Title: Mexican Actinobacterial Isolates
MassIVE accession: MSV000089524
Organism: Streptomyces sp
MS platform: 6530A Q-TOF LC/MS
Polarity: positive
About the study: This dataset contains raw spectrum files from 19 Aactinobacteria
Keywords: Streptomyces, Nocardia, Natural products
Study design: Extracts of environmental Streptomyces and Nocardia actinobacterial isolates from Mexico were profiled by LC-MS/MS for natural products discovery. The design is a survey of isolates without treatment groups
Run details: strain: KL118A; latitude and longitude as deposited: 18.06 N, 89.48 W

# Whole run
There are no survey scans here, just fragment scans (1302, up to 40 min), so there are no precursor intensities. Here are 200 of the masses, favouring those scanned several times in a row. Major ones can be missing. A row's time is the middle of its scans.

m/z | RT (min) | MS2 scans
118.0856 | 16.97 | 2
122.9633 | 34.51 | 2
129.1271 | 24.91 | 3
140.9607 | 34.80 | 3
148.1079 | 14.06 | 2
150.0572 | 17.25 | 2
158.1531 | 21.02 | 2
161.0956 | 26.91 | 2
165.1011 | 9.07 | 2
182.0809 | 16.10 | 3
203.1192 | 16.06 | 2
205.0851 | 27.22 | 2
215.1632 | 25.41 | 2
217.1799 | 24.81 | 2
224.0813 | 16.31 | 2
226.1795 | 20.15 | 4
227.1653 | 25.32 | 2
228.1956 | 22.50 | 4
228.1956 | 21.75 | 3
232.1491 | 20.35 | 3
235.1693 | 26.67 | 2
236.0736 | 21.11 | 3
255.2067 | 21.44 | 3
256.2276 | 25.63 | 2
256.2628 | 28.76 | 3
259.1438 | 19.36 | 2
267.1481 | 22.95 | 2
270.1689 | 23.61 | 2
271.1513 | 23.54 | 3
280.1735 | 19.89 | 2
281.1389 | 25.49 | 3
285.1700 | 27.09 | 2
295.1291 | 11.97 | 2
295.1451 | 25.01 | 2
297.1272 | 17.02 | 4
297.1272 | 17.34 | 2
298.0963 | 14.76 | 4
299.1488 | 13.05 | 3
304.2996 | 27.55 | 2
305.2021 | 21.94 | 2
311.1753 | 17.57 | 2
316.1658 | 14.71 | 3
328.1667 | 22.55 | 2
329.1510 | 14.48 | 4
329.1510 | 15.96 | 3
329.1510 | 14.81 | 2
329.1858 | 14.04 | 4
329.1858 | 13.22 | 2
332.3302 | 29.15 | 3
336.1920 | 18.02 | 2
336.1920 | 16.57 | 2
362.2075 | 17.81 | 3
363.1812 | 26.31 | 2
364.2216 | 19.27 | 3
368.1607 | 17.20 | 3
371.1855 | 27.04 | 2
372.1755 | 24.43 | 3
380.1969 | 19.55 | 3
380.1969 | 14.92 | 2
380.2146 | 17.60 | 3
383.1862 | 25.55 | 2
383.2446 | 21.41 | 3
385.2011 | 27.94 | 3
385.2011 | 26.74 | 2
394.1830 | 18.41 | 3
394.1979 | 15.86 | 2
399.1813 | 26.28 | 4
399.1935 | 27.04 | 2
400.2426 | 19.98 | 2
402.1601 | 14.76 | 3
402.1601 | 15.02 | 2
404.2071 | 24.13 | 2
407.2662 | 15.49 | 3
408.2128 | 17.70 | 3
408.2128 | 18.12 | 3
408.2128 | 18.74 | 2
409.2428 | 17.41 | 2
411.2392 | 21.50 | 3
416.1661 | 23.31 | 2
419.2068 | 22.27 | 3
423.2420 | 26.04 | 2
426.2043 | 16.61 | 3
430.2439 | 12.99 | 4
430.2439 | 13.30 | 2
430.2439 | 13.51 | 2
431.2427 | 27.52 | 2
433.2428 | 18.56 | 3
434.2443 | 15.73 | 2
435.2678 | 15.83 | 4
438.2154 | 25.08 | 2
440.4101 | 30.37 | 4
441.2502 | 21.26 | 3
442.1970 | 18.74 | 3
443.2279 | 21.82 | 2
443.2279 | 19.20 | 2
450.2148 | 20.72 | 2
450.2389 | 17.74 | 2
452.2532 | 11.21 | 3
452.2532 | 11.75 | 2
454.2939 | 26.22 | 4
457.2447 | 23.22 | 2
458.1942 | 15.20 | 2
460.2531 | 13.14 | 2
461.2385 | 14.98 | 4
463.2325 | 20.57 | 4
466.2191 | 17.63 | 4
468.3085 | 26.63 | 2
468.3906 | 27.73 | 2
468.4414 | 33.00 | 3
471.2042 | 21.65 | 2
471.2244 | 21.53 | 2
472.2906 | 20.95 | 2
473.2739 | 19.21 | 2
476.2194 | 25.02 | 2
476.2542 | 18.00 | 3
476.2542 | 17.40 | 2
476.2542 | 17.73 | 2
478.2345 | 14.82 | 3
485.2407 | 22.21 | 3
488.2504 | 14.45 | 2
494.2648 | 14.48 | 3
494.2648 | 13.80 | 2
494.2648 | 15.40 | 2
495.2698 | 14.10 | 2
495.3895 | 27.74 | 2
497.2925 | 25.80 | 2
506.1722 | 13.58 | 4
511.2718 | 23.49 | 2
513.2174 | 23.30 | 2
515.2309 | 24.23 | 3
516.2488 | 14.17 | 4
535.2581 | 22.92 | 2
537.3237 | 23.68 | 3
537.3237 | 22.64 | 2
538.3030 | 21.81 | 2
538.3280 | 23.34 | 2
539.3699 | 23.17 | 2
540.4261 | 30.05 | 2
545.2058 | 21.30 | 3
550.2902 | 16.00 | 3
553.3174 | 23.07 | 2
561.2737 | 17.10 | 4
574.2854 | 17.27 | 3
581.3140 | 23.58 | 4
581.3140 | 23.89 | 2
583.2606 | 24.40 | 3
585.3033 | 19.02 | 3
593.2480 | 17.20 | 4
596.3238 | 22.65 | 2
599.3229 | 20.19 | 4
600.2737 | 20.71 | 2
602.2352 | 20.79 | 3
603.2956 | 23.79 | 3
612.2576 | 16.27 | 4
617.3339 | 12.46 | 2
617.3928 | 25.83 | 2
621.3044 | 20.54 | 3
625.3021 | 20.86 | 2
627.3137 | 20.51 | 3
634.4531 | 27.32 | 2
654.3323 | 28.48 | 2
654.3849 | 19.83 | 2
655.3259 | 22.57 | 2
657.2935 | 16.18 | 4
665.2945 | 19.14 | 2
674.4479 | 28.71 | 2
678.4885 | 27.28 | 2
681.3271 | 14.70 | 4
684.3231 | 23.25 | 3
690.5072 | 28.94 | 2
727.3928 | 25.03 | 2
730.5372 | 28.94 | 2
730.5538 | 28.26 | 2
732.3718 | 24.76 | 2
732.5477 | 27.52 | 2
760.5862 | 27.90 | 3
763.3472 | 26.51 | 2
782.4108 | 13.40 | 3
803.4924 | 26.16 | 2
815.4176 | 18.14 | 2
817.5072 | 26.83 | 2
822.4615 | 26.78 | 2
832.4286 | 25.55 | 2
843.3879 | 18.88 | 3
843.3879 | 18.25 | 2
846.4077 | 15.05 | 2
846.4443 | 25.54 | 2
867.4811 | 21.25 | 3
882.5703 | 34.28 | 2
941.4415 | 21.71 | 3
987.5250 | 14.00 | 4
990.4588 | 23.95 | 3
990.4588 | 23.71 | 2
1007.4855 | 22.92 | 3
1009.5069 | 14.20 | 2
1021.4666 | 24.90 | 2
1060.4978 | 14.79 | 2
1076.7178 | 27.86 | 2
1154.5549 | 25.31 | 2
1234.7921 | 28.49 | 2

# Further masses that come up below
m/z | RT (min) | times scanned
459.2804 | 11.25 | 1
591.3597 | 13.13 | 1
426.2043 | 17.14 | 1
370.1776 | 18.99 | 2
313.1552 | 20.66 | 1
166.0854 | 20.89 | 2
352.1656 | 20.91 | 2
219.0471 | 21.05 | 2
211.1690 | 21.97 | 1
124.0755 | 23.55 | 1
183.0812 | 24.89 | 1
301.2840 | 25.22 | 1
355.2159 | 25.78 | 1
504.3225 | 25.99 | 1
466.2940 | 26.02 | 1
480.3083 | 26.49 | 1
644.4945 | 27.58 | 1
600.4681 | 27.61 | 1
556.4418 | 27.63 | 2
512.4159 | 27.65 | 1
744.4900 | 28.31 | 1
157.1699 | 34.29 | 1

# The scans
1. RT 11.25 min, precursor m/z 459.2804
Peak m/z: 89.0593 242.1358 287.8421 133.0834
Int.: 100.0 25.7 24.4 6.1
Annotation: Likely decaethylene glycol, OCCOCCOCCOCCOCCOCCOCCOCCOCCOCCO (C20H42O11, [M+H]+). Estimated probability 0.89. Class: Organooxygen compounds.
Structure candidates for C20H42O11 [M+H]+, most likely first: 0.89 decaethylene glycol, OCCOCCOCCOCCOCCOCCOCCOCCOCCOCCO; 0.11 other
Peak assignments: 89.0593: C4H9O2+ (piece *CCOCCO); 133.0834: C6H13O3+ (piece *CCOCCOCCO)

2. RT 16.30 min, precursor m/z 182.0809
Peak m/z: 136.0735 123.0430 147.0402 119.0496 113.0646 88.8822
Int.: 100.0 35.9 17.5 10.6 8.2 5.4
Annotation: Best structure, with high confidence: Tyrosine, NC(Cc1ccc(O)cc1)C(=O)O (C9H11NO3, [M+H]+). Estimated probability 0.93. Class: Carboxylic acids and derivatives.
Structure candidates for C9H11NO3 [M+H]+, most likely first: 0.93 Tyrosine, NC(Cc1ccc(O)cc1)C(=O)O; 0.07 other
Peak assignments: 119.0496: C8H7O+; 123.0430: C7H7O2+; 136.0735: C8H10NO+ tyrosine immonium

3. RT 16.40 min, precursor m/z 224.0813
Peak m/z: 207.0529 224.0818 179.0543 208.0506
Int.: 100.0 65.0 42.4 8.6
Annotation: Best structure, with high confidence: phenazine-1-carboxamide, NC(=O)c1cccc2nc3ccccc3nc12 (C13H9N3O, [M+H]+). Estimated probability 0.98.
Structure candidates for C13H9N3O [M+H]+, most likely first: 0.98 phenazine-1-carboxamide, NC(=O)c1cccc2nc3ccccc3nc12; 0.02 other
Peak assignments: 207.0529: C13H7N2O+; 224.0818: precursor

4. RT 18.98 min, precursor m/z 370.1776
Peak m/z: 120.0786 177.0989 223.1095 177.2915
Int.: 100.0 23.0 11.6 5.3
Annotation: Likely Phe-Gly-Phe, NC(Cc1ccccc1)C(=O)NCC(=O)NC(Cc1ccccc1)C(=O)O or a close isomer (C20H23N3O4, [M+H]+). Estimated probability 0.75.
Peak assignments: 120.0786: C8H10N+; 223.1095: C16H15O+

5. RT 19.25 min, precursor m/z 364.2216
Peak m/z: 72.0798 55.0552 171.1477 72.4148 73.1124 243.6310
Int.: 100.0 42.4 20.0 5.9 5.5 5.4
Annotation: Likely Val-Val-Phe, CC(C)C(N)C(=O)NC(C(=O)NC(Cc1ccccc1)C(=O)O)C(C)C or a close isomer (C19H29N3O4, [M+H]+). Estimated probability 0.71.
Peak assignments: 55.0552: C4H7+; 72.0798: C4H10N+; 171.1477: C9H19N2O+

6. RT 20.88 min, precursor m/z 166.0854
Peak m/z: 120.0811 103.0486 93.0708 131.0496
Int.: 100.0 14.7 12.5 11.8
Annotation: Best structure, with high confidence: Phenylalanine, NC(Cc1ccccc1)C(=O)O (C9H11NO2, [M+H]+). Estimated probability 0.94. Class: Carboxylic acids and derivatives.
Structure candidates for C9H11NO2 [M+H]+, most likely first: 0.94 Phenylalanine, NC(Cc1ccccc1)C(=O)O; 0.06 other
Peak assignments: 93.0708: C7H9+ (piece *Cc1ccccc1); 120.0811: C8H10N+ phenylalanine immonium; 131.0496: C9H7O+

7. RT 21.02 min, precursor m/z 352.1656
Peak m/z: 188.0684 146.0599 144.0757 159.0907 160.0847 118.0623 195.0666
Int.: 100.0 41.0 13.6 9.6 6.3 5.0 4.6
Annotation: [M+H]+ of C20H21N3O3; a weak lead is H-phe-trp-oh, NC(Cc1ccccc1)C(=O)NC(Cc1c[nH]c2ccccc12)C(=O)O or something close to it. Estimated probability 0.59.
Structure candidates for C20H21N3O3 [M+H]+, most likely first: 0.13 H-phe-trp-oh, NC(Cc1ccccc1)C(=O)NC(Cc1c[nH]c2ccccc12)C(=O)O; 0.87 other
Peak assignments: 144.0757: C5H10N3O2+; 146.0599: C9H8NO+; 159.0907: C10H11N2+; 160.0847: C9H10N3+; 188.0684: C11H10NO2+

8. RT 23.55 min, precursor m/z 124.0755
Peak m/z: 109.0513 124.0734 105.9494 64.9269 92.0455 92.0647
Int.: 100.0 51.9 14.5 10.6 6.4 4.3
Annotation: Tentatively o-Anisidine, COc1ccccc1N (C7H9NO, [M+H]+). Estimated probability 0.51.
Structure candidates for C7H9NO [M+H]+, most likely first: 0.51 o-Anisidine, COc1ccccc1N; 0.07 5-methoxy-2-methylidene-3H-pyridine, C=C1CC=C(OC)C=N1; 0.03 3-methoxycyclohexa-2,4-dien-1-imine, COC1=CC(=N)CC=C1; 0.39 other

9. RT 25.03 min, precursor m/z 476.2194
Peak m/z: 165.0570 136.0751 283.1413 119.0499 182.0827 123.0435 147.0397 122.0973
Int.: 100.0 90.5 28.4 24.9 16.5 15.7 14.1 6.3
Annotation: [M+H]+ of C27H29N3O5; a weak lead is Phe-Phe-Tyr, NC(Cc1ccccc1)C(=O)NC(Cc1ccccc1)C(=O)NC(Cc1ccc(O)cc1)C(=O)O or something close to it. Estimated probability 0.52.
Structure candidates for C27H29N3O5 [M+H]+, most likely first: 0.37 Phe-Phe-Tyr, NC(Cc1ccccc1)C(=O)NC(Cc1ccccc1)C(=O)NC(Cc1ccc(O)cc1)C(=O)O; 0.13 Tyr-Phe-Phe, NC(Cc1ccc(O)cc1)C(=O)NC(Cc1ccccc1)C(=O)NC(Cc1ccccc1)C(=O)O; 0.50 other
Peak assignments: 119.0499: C8H7O+; 122.0973: C8H12N+; 123.0435: C7H7O2+; 136.0751: C8H10NO+; 147.0397: C4H7N2O4+; 283.1413: C17H19N2O2+

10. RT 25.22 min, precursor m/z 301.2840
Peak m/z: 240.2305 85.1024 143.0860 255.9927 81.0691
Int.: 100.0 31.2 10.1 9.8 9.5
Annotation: [M+H]+ of C17H36N2O2; a weak lead is lauramidopropyl dimethylamine oxide, CCCCCCCCCCCC(=O)NCCC[N+](C)(C)[O-] or something close to it. Estimated probability 0.63.
Peak assignments: 81.0691: C6H9+; 85.1024: C6H13+; 240.2305: C15H30NO+

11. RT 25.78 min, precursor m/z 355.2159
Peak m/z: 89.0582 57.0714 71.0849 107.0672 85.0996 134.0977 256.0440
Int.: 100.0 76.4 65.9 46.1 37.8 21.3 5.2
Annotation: Likely 2-(2-dodecoxyethoxy)ethyl hydrogen sulfate, CCCCCCCCCCCCOCCOCCOS(=O)(=O)O or a close isomer (C16H34O6S, [M+H]+). Estimated probability 0.70. Class: Organic sulfuric acids and derivatives.
Peak assignments: 57.0714: C4H9+; 71.0849: C5H11+; 85.0996: C6H13+; 89.0582: C4H9O2+

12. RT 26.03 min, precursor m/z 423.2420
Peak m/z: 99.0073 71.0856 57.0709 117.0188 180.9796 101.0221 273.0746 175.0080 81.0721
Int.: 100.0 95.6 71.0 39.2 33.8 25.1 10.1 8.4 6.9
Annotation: [M+H]+ of C20H38O7S; a weak lead is Docusate, CCCCC(CC)COC(=O)CC(C(=O)OCC(CC)CCCC)S(=O)(=O)O or something close to it. Estimated probability 0.59. Class: Fatty Acyls.
Structure candidates for C20H38O7S [M+H]+, most likely first: 0.43 Docusate, CCCCC(CC)COC(=O)CC(C(=O)OCC(CC)CCCC)S(=O)(=O)O; 0.14 1,4-dioctoxy-1,4-dioxobutane-2-sulfonic acid, CCCCCCCCOC(=O)CC(C(=O)OCCCCCCCC)S(=O)(=O)O; 0.05 3,4-bis(2-ethylhexoxy)-1,4-dioxobutane-1-sulfonic acid, CCCCC(CC)COC(=O)C(CC(=O)S(=O)(=O)O)OCC(CC)CCCC; 0.04 1,4-bis(6-methylheptoxy)-1,4-dioxobutane-2-sulfonic acid, CC(C)CCCCCOC(=O)CC(C(=O)OCCCCCC(C)C)S(=O)(=O)O; 0.04 1,4-di(octan-2-yloxy)-1,4-dioxobutane-2-sulfonic acid, CCCCCCC(C)OC(=O)CC(C(=O)OC(C)CCCCCC)S(=O)(=O)O; 0.30 other
Peak assignments: 57.0709: C4H9+; 71.0856: C5H11+; 99.0073: C4H3O3+; 101.0221: C4H5O3+; 117.0188: C4H5O4+; 180.9796: C4H5O6S+

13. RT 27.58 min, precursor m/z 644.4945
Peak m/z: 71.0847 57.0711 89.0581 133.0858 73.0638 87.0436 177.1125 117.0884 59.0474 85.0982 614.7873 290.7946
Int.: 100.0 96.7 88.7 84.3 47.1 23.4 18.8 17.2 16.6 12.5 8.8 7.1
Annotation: [M+NH4]+ of C32H66O11; a weak lead is CCCCCCCCCCCCOCCOCCOCCOCCOCCOCCOCCOCCOCCOCCO or something close to it. Estimated probability 0.52. Class: Organooxygen compounds.
Peak assignments: 57.0711: C4H9+; 59.0474: C3H7O+; 71.0847: C5H11+; 73.0638: C4H9O+; 87.0436: C4H7O2+; 89.0581: C4H9O2+; 117.0884: C6H13O2+; 133.0858: C6H13O3+; 177.1125: C8H17O4+

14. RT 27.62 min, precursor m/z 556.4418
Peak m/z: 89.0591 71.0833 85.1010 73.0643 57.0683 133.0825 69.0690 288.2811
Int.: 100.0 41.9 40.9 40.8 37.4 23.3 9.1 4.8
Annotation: Likely Octaethylene glycol monododecyl ether, CCCCCCCCCCCCOCCOCCOCCOCCOCCOCCOCCOCCO or a close isomer (C28H58O9, [M+NH4]+). Estimated probability 0.73. Class: Organooxygen compounds.
Peak assignments: 57.0683: C4H9+; 69.0690: C5H9+; 71.0833: C5H11+; 73.0643: C4H9O+; 85.1010: C6H13+; 89.0591: C4H9O2+

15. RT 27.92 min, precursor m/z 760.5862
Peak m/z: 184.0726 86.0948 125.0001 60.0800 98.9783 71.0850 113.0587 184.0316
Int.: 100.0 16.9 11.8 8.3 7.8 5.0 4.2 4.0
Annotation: phosphatidylcholine; PC 34:1; C42H82NO8P; [M+H]+.
Peak assignments: 60.0800: C3H10N+; 71.0850: C5H11+; 86.0948: C5H12N+; 113.0587: C6H9O2+; 125.0001: C2H6O4P+

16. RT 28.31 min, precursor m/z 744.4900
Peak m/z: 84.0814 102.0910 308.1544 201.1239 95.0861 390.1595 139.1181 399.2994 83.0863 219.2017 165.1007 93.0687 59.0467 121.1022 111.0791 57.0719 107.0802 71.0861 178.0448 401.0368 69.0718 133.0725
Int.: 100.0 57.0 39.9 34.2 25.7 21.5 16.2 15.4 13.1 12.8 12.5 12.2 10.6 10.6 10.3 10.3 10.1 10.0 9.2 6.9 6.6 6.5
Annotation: Likely Nocardichelin A, CCCCCCCCCCCCCC=CC(=O)N(O)CCCCCNC(=O)CCC(=O)N(O)CCCCCNC(=O)C1COC(c2ccccc2O)=N1 or a close isomer (C40H65N5O8, [M+H]+). Estimated probability 0.83. Class: Carboxylic acids and derivatives.
Peak assignments: 71.0861: C5H11+; 83.0863: C6H11+; 84.0814: C5H10N+; 93.0687: C7H9+; 95.0861: C7H11+; 102.0910: C5H12NO+; 107.0802: C3H11N2O2+; 111.0791: C7H11O+; 121.1022: C9H13+; 165.1007: C9H13N2O+; 178.0448: C4H8N3O5+; 308.1544: C10H22N5O6+

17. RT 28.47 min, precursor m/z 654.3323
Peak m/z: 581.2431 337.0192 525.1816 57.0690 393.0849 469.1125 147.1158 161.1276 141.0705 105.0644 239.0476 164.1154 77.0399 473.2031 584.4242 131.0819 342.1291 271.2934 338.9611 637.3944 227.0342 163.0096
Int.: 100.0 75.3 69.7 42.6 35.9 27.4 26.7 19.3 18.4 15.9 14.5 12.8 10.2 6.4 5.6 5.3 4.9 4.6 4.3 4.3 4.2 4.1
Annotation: Tentatively CC(C)(C)c1ccc(OP2(=O)OCC3(CO2)COP(=O)(Oc2ccc(C(C)(C)C)cc2C(C)(C)C)OC3)c(C(C)(C)C)c1 (C33H50O8P2, [M+NH4]+). Estimated probability 0.69.
Structure candidates for C33H50O8P2 [M+NH4]+, most likely first: 0.69 CC(C)(C)c1ccc(OP2(=O)OCC3(CO2)COP(=O)(Oc2ccc(C(C)(C)C)cc2C(C)(C)C)OC3)c(C(C)(C)C)c1; 0.31 other
Peak assignments: 57.0690: C4H9+; 77.0399: C6H5+; 141.0705: C11H9+; 147.1158: C11H15+; 227.0342: C13H7O4+; 393.0849: C15H23O8P2+; 469.1125: C21H27O8P2+; 525.1816: C25H35O8P2+; 581.2431: C29H43O8P2+

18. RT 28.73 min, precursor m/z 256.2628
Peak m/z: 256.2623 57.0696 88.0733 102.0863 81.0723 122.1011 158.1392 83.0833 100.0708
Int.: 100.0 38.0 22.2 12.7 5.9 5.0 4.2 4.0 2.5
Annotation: [M+H]+ of C16H33NO; a weak lead is Palmitamide, CCCCCCCCCCCCCCCC(N)=O or something close to it. Estimated probability 0.61. Class: Fatty Acyls.
Peak assignments: 57.0696: C4H9+; 83.0833: C6H11+; 88.0733: C4H10NO+; 256.2623: precursor

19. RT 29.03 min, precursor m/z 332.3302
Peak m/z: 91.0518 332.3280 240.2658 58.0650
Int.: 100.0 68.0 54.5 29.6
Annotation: [M]+ of C23H42N; a weak lead is Benzyl-dimethyl-tetradecylammonium, CCCCCCCCCCCCCC[N+](C)(C)Cc1ccccc1 or something close to it. Estimated probability 0.70. Class: Benzene and substituted derivatives.
Peak assignments: 58.0650: C3H8N+; 91.0518: C7H7+; 240.2658: C16H34N+; 332.3280: precursor

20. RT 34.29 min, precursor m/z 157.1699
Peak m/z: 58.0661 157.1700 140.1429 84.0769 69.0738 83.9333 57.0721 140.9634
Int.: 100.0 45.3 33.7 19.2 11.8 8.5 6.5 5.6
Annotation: Tentatively 4-Amino-2,2,6,6-tetramethylpyridine, CC1(C)CC(N)CC(C)(C)N1 (C9H20N2, [M+H]+). Estimated probability 0.64. Class: Piperidines.
Structure candidates for C9H20N2 [M+H]+, most likely first: 0.64 4-Amino-2,2,6,6-tetramethylpyridine, CC1(C)CC(N)CC(C)(C)N1; 0.36 other
Peak assignments: 58.0661: C3H8N+; 140.1429: C9H18N+; 157.1700: precursor

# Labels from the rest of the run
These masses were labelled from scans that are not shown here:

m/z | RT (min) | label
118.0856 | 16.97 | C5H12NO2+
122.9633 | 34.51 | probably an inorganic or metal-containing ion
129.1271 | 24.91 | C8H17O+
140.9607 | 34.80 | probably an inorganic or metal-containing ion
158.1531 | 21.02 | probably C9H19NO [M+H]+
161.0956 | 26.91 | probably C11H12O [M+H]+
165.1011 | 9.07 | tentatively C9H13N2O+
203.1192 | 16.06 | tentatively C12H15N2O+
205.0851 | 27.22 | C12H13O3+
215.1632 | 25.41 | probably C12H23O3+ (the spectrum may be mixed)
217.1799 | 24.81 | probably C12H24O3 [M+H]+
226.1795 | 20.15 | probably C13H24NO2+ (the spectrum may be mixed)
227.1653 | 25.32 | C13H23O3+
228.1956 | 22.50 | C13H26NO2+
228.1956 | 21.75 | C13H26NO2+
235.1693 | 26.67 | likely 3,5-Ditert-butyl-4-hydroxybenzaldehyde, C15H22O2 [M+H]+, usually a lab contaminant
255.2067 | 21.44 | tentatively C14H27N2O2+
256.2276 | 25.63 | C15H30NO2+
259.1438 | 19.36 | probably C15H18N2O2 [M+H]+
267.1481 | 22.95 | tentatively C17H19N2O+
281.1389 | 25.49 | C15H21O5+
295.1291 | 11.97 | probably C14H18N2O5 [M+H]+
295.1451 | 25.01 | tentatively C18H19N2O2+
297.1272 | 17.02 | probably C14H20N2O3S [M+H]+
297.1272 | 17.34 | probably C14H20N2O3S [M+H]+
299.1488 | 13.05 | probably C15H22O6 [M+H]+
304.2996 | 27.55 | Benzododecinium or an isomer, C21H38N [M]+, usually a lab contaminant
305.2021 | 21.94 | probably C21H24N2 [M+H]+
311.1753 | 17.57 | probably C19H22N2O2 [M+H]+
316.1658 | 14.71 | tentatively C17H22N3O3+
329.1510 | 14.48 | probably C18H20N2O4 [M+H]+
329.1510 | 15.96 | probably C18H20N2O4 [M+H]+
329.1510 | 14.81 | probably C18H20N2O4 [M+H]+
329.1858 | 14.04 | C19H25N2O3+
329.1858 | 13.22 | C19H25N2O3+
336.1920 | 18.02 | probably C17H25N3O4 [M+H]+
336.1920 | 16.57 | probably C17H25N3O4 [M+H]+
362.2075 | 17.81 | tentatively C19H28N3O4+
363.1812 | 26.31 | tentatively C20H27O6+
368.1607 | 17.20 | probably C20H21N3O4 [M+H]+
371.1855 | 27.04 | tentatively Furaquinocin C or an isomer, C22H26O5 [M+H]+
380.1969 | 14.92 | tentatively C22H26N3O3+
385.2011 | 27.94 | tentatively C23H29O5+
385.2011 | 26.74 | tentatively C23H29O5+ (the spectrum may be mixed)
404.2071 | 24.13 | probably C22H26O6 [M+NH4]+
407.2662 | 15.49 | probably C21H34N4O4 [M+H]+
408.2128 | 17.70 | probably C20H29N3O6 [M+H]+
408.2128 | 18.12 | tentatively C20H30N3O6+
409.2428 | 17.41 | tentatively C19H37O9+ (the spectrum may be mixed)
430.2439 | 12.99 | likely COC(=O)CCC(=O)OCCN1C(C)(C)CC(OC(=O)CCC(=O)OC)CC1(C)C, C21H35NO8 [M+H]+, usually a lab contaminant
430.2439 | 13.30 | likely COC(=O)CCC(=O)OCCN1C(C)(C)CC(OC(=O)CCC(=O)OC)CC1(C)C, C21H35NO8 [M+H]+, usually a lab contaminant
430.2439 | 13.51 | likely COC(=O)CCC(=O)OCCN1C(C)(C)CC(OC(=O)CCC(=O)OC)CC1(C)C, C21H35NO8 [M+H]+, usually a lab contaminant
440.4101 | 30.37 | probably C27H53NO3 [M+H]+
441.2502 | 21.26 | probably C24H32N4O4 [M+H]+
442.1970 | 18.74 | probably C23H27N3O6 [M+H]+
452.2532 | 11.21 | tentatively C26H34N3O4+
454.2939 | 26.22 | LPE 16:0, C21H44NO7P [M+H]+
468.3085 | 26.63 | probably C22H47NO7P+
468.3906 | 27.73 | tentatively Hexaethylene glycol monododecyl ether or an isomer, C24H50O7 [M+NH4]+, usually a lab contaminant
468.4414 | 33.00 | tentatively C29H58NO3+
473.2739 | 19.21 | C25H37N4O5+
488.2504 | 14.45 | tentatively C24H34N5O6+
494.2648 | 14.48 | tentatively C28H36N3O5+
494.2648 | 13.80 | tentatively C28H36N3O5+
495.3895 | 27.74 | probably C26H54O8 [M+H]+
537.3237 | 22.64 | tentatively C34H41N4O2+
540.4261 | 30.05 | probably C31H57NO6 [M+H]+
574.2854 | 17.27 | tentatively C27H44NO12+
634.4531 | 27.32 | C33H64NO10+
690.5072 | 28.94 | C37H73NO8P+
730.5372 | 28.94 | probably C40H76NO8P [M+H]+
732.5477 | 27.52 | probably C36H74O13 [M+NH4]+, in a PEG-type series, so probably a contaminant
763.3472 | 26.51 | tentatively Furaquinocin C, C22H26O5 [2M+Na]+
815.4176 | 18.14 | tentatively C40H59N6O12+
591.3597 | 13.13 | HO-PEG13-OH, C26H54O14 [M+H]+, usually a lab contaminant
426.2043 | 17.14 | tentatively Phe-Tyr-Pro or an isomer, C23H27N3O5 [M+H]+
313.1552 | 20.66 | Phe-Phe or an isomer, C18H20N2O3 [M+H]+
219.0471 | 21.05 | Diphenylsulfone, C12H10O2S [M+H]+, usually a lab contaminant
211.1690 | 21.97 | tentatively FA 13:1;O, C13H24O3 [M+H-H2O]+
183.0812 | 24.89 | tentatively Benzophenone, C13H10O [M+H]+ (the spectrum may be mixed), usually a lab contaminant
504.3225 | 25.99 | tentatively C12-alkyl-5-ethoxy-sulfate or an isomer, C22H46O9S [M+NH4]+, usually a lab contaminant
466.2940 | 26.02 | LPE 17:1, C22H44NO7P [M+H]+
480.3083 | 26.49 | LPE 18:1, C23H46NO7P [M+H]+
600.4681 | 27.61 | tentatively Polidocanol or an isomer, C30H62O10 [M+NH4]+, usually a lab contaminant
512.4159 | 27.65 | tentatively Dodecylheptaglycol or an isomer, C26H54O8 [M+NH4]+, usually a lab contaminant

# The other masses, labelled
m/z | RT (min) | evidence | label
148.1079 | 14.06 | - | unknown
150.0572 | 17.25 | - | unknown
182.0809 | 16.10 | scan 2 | Tyrosine, C9H11NO3 [M+H]+
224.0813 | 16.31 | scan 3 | phenazine-1-carboxamide, C13H9N3O [M+H]+
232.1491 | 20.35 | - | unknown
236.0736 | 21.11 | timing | probably [M+NH4]+ of the molecule that gives 219.0471 (Diphenylsulfone), usually a lab contaminant
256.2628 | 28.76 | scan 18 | tentatively Palmitamide or an isomer, C16H33NO [M+H]+, usually a lab contaminant
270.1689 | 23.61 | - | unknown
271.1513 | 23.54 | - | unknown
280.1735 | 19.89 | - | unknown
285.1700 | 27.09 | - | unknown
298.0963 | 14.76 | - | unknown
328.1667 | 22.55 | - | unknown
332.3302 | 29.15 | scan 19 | tentatively Benzyl-dimethyl-tetradecylammonium or an isomer, C23H42N [M]+, usually a lab contaminant
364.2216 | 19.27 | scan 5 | likely Val-Val-Phe or an isomer, C19H29N3O4 [M+H]+
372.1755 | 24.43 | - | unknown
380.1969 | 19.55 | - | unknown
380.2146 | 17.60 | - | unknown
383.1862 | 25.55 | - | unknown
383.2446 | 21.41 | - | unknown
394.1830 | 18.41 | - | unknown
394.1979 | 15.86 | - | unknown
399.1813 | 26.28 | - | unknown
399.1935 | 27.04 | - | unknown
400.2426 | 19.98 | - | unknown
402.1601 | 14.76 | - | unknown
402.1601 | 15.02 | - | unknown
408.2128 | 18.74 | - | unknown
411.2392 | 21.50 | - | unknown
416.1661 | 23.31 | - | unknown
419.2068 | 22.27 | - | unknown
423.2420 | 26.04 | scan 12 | tentatively Docusate or an isomer, C20H38O7S [M+H]+, usually a lab contaminant
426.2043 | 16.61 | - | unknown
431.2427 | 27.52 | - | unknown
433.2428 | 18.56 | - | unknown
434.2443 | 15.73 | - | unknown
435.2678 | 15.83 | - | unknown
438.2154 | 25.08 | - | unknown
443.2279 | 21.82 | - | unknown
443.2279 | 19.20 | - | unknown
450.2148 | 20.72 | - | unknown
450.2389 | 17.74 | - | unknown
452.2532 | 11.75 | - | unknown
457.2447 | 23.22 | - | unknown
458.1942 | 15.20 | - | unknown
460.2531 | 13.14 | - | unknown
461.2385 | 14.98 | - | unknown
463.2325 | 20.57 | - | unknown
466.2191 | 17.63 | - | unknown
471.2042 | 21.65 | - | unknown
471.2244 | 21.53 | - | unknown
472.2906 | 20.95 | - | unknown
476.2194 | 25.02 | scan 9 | tentatively Phe-Phe-Tyr or an isomer, C27H29N3O5 [M+H]+
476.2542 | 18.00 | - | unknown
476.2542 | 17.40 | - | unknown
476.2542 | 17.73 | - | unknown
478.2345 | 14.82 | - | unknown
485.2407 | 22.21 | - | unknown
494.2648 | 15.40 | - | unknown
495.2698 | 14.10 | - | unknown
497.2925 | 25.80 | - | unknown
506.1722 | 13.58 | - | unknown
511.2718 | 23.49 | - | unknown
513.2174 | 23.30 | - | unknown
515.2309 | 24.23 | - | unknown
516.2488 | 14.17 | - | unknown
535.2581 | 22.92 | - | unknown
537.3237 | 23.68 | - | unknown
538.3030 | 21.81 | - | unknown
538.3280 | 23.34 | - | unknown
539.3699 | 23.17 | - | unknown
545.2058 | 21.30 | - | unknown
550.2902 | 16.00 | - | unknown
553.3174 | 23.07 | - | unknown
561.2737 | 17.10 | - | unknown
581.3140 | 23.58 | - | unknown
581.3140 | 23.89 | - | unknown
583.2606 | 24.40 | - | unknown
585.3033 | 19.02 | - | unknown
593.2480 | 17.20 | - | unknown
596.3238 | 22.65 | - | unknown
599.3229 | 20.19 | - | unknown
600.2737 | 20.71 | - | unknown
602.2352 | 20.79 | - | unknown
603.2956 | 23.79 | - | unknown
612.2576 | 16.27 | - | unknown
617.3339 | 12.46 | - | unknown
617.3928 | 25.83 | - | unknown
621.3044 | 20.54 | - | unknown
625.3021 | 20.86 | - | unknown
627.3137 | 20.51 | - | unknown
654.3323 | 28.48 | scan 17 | tentatively CC(C)(C)c1ccc(OP2(=O)OCC3(CO2)COP(=O)(Oc2ccc(C(C)(C)C)cc2C(C)(C)C)OC3)c(C(C)(C)C)c1, C33H50O8P2 [M+NH4]+, usually a lab contaminant
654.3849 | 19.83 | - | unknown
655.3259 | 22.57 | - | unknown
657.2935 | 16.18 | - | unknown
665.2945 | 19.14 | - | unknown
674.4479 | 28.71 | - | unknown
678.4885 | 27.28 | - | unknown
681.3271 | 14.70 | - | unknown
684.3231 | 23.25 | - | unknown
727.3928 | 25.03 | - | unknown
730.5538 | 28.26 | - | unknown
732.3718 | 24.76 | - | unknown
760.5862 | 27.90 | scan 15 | PC 34:1, C42H82NO8P [M+H]+
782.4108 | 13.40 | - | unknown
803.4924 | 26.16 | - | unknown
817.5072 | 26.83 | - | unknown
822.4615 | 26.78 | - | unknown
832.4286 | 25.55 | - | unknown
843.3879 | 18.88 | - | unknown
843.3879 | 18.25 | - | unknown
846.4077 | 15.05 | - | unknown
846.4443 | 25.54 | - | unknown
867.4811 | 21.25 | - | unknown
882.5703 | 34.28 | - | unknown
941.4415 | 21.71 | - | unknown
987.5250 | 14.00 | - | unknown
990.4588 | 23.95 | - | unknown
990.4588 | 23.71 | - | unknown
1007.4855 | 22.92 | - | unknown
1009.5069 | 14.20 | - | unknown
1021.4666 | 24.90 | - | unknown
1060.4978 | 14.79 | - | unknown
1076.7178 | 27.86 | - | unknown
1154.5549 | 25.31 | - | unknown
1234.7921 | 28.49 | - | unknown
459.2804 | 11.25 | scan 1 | likely decaethylene glycol, C20H42O11 [M+H]+, usually a lab contaminant
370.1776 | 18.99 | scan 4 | likely Phe-Gly-Phe or an isomer, C20H23N3O4 [M+H]+
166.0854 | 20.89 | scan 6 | Phenylalanine, C9H11NO2 [M+H]+
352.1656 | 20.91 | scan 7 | tentatively H-phe-trp-oh or an isomer, C20H21N3O3 [M+H]+
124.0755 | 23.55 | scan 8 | tentatively o-Anisidine, C7H9NO [M+H]+
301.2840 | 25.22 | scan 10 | tentatively lauramidopropyl dimethylamine oxide or an isomer, C17H36N2O2 [M+H]+, usually a lab contaminant
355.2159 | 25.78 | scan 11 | likely 2-(2-dodecoxyethoxy)ethyl hydrogen sulfate or an isomer, C16H34O6S [M+H]+, usually a lab contaminant
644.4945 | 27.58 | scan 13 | tentatively CCCCCCCCCCCCOCCOCCOCCOCCOCCOCCOCCOCCOCCOCCO or an isomer, C32H66O11 [M+NH4]+, usually a lab contaminant
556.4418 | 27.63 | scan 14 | likely Octaethylene glycol monododecyl ether or an isomer, C28H58O9 [M+NH4]+, usually a lab contaminant
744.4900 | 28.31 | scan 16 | likely Nocardichelin A or an isomer, C40H65N5O8 [M+H]+
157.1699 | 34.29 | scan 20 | tentatively 4-Amino-2,2,6,6-tetramethylpyridine, C9H20N2 [M+H]+, usually a lab contaminant

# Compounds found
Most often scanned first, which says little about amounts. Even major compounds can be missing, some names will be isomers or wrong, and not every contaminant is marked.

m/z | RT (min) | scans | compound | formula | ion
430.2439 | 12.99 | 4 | likely COC(=O)CCC(=O)OCCN1C(C)(C)CC(OC(=O)CCC(=O)OC)CC1(C)C, usually a lab contaminant | C21H35NO8 | [M+H]+
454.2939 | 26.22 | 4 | LPE 16:0 | C21H44NO7P | [M+H]+
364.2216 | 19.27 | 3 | likely Val-Val-Phe or an isomer | C19H29N3O4 | [M+H]+
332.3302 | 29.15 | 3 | tentatively Benzyl-dimethyl-tetradecylammonium or an isomer, usually a lab contaminant | C23H42N | [M]+
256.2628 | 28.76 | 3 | tentatively Palmitamide or an isomer, usually a lab contaminant | C16H33NO | [M+H]+
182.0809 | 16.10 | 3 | Tyrosine | C9H11NO3 | [M+H]+
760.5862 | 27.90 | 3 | PC 34:1 | C42H82NO8P | [M+H]+
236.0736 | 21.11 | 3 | Diphenylsulfone, usually a lab contaminant | C12H10O2S | probably [M+NH4]+
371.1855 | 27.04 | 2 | tentatively Furaquinocin C or an isomer | C22H26O5 | [M+H]+
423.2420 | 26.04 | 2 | tentatively Docusate or an isomer, usually a lab contaminant | C20H38O7S | [M+H]+
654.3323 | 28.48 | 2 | tentatively CC(C)(C)c1ccc(OP2(=O)OCC3(CO2)COP(=O)(Oc2ccc(C(C)(C)C)cc2C(C)(C)C)OC3)c(C(C)(C)C)c1, usually a lab contaminant | C33H50O8P2 | [M+NH4]+
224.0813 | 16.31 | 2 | phenazine-1-carboxamide | C13H9N3O | [M+H]+
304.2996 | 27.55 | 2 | Benzododecinium or an isomer, usually a lab contaminant | C21H38N | [M]+
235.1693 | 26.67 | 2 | likely 3,5-Ditert-butyl-4-hydroxybenzaldehyde, usually a lab contaminant | C15H22O2 | [M+H]+
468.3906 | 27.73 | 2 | tentatively Hexaethylene glycol monododecyl ether or an isomer, usually a lab contaminant | C24H50O7 | [M+NH4]+
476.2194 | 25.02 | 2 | tentatively Phe-Phe-Tyr or an isomer | C27H29N3O5 | [M+H]+
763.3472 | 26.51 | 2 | tentatively Furaquinocin C | C22H26O5 | [2M+Na]+
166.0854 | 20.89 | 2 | Phenylalanine | C9H11NO2 | [M+H]+
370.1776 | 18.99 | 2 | likely Phe-Gly-Phe or an isomer | C20H23N3O4 | [M+H]+
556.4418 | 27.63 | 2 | likely Octaethylene glycol monododecyl ether or an isomer, usually a lab contaminant | C28H58O9 | [M+NH4]+
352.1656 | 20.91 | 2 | tentatively H-phe-trp-oh or an isomer | C20H21N3O3 | [M+H]+
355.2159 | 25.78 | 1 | likely 2-(2-dodecoxyethoxy)ethyl hydrogen sulfate or an isomer, usually a lab contaminant | C16H34O6S | [M+H]+
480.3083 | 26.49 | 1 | LPE 18:1 | C23H46NO7P | [M+H]+
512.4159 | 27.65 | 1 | tentatively Dodecylheptaglycol or an isomer, usually a lab contaminant | C26H54O8 | [M+NH4]+
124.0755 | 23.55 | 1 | tentatively o-Anisidine | C7H9NO | [M+H]+
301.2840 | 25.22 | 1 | tentatively lauramidopropyl dimethylamine oxide or an isomer, usually a lab contaminant | C17H36N2O2 | [M+H]+
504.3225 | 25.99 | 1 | tentatively C12-alkyl-5-ethoxy-sulfate or an isomer, usually a lab contaminant | C22H46O9S | [M+NH4]+
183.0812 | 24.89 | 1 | tentatively Benzophenone (the spectrum may be mixed), usually a lab contaminant | C13H10O | [M+H]+
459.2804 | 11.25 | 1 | likely decaethylene glycol, usually a lab contaminant | C20H42O11 | [M+H]+
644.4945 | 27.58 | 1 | tentatively CCCCCCCCCCCCOCCOCCOCCOCCOCCOCCOCCOCCOCCOCCO or an isomer, usually a lab contaminant | C32H66O11 | [M+NH4]+
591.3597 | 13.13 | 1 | HO-PEG13-OH, usually a lab contaminant | C26H54O14 | [M+H]+
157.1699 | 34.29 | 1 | tentatively 4-Amino-2,2,6,6-tetramethylpyridine, usually a lab contaminant | C9H20N2 | [M+H]+
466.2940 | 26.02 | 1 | LPE 17:1 | C22H44NO7P | [M+H]+
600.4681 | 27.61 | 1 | tentatively Polidocanol or an isomer, usually a lab contaminant | C30H62O10 | [M+NH4]+
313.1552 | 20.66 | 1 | Phe-Phe or an isomer | C18H20N2O3 | [M+H]+
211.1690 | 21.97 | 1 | tentatively FA 13:1;O | C13H24O3 | [M+H-H2O]+
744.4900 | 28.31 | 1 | likely Nocardichelin A or an isomer | C40H65N5O8 | [M+H]+
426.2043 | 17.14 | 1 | tentatively Phe-Tyr-Pro or an isomer | C23H27N3O5 | [M+H]+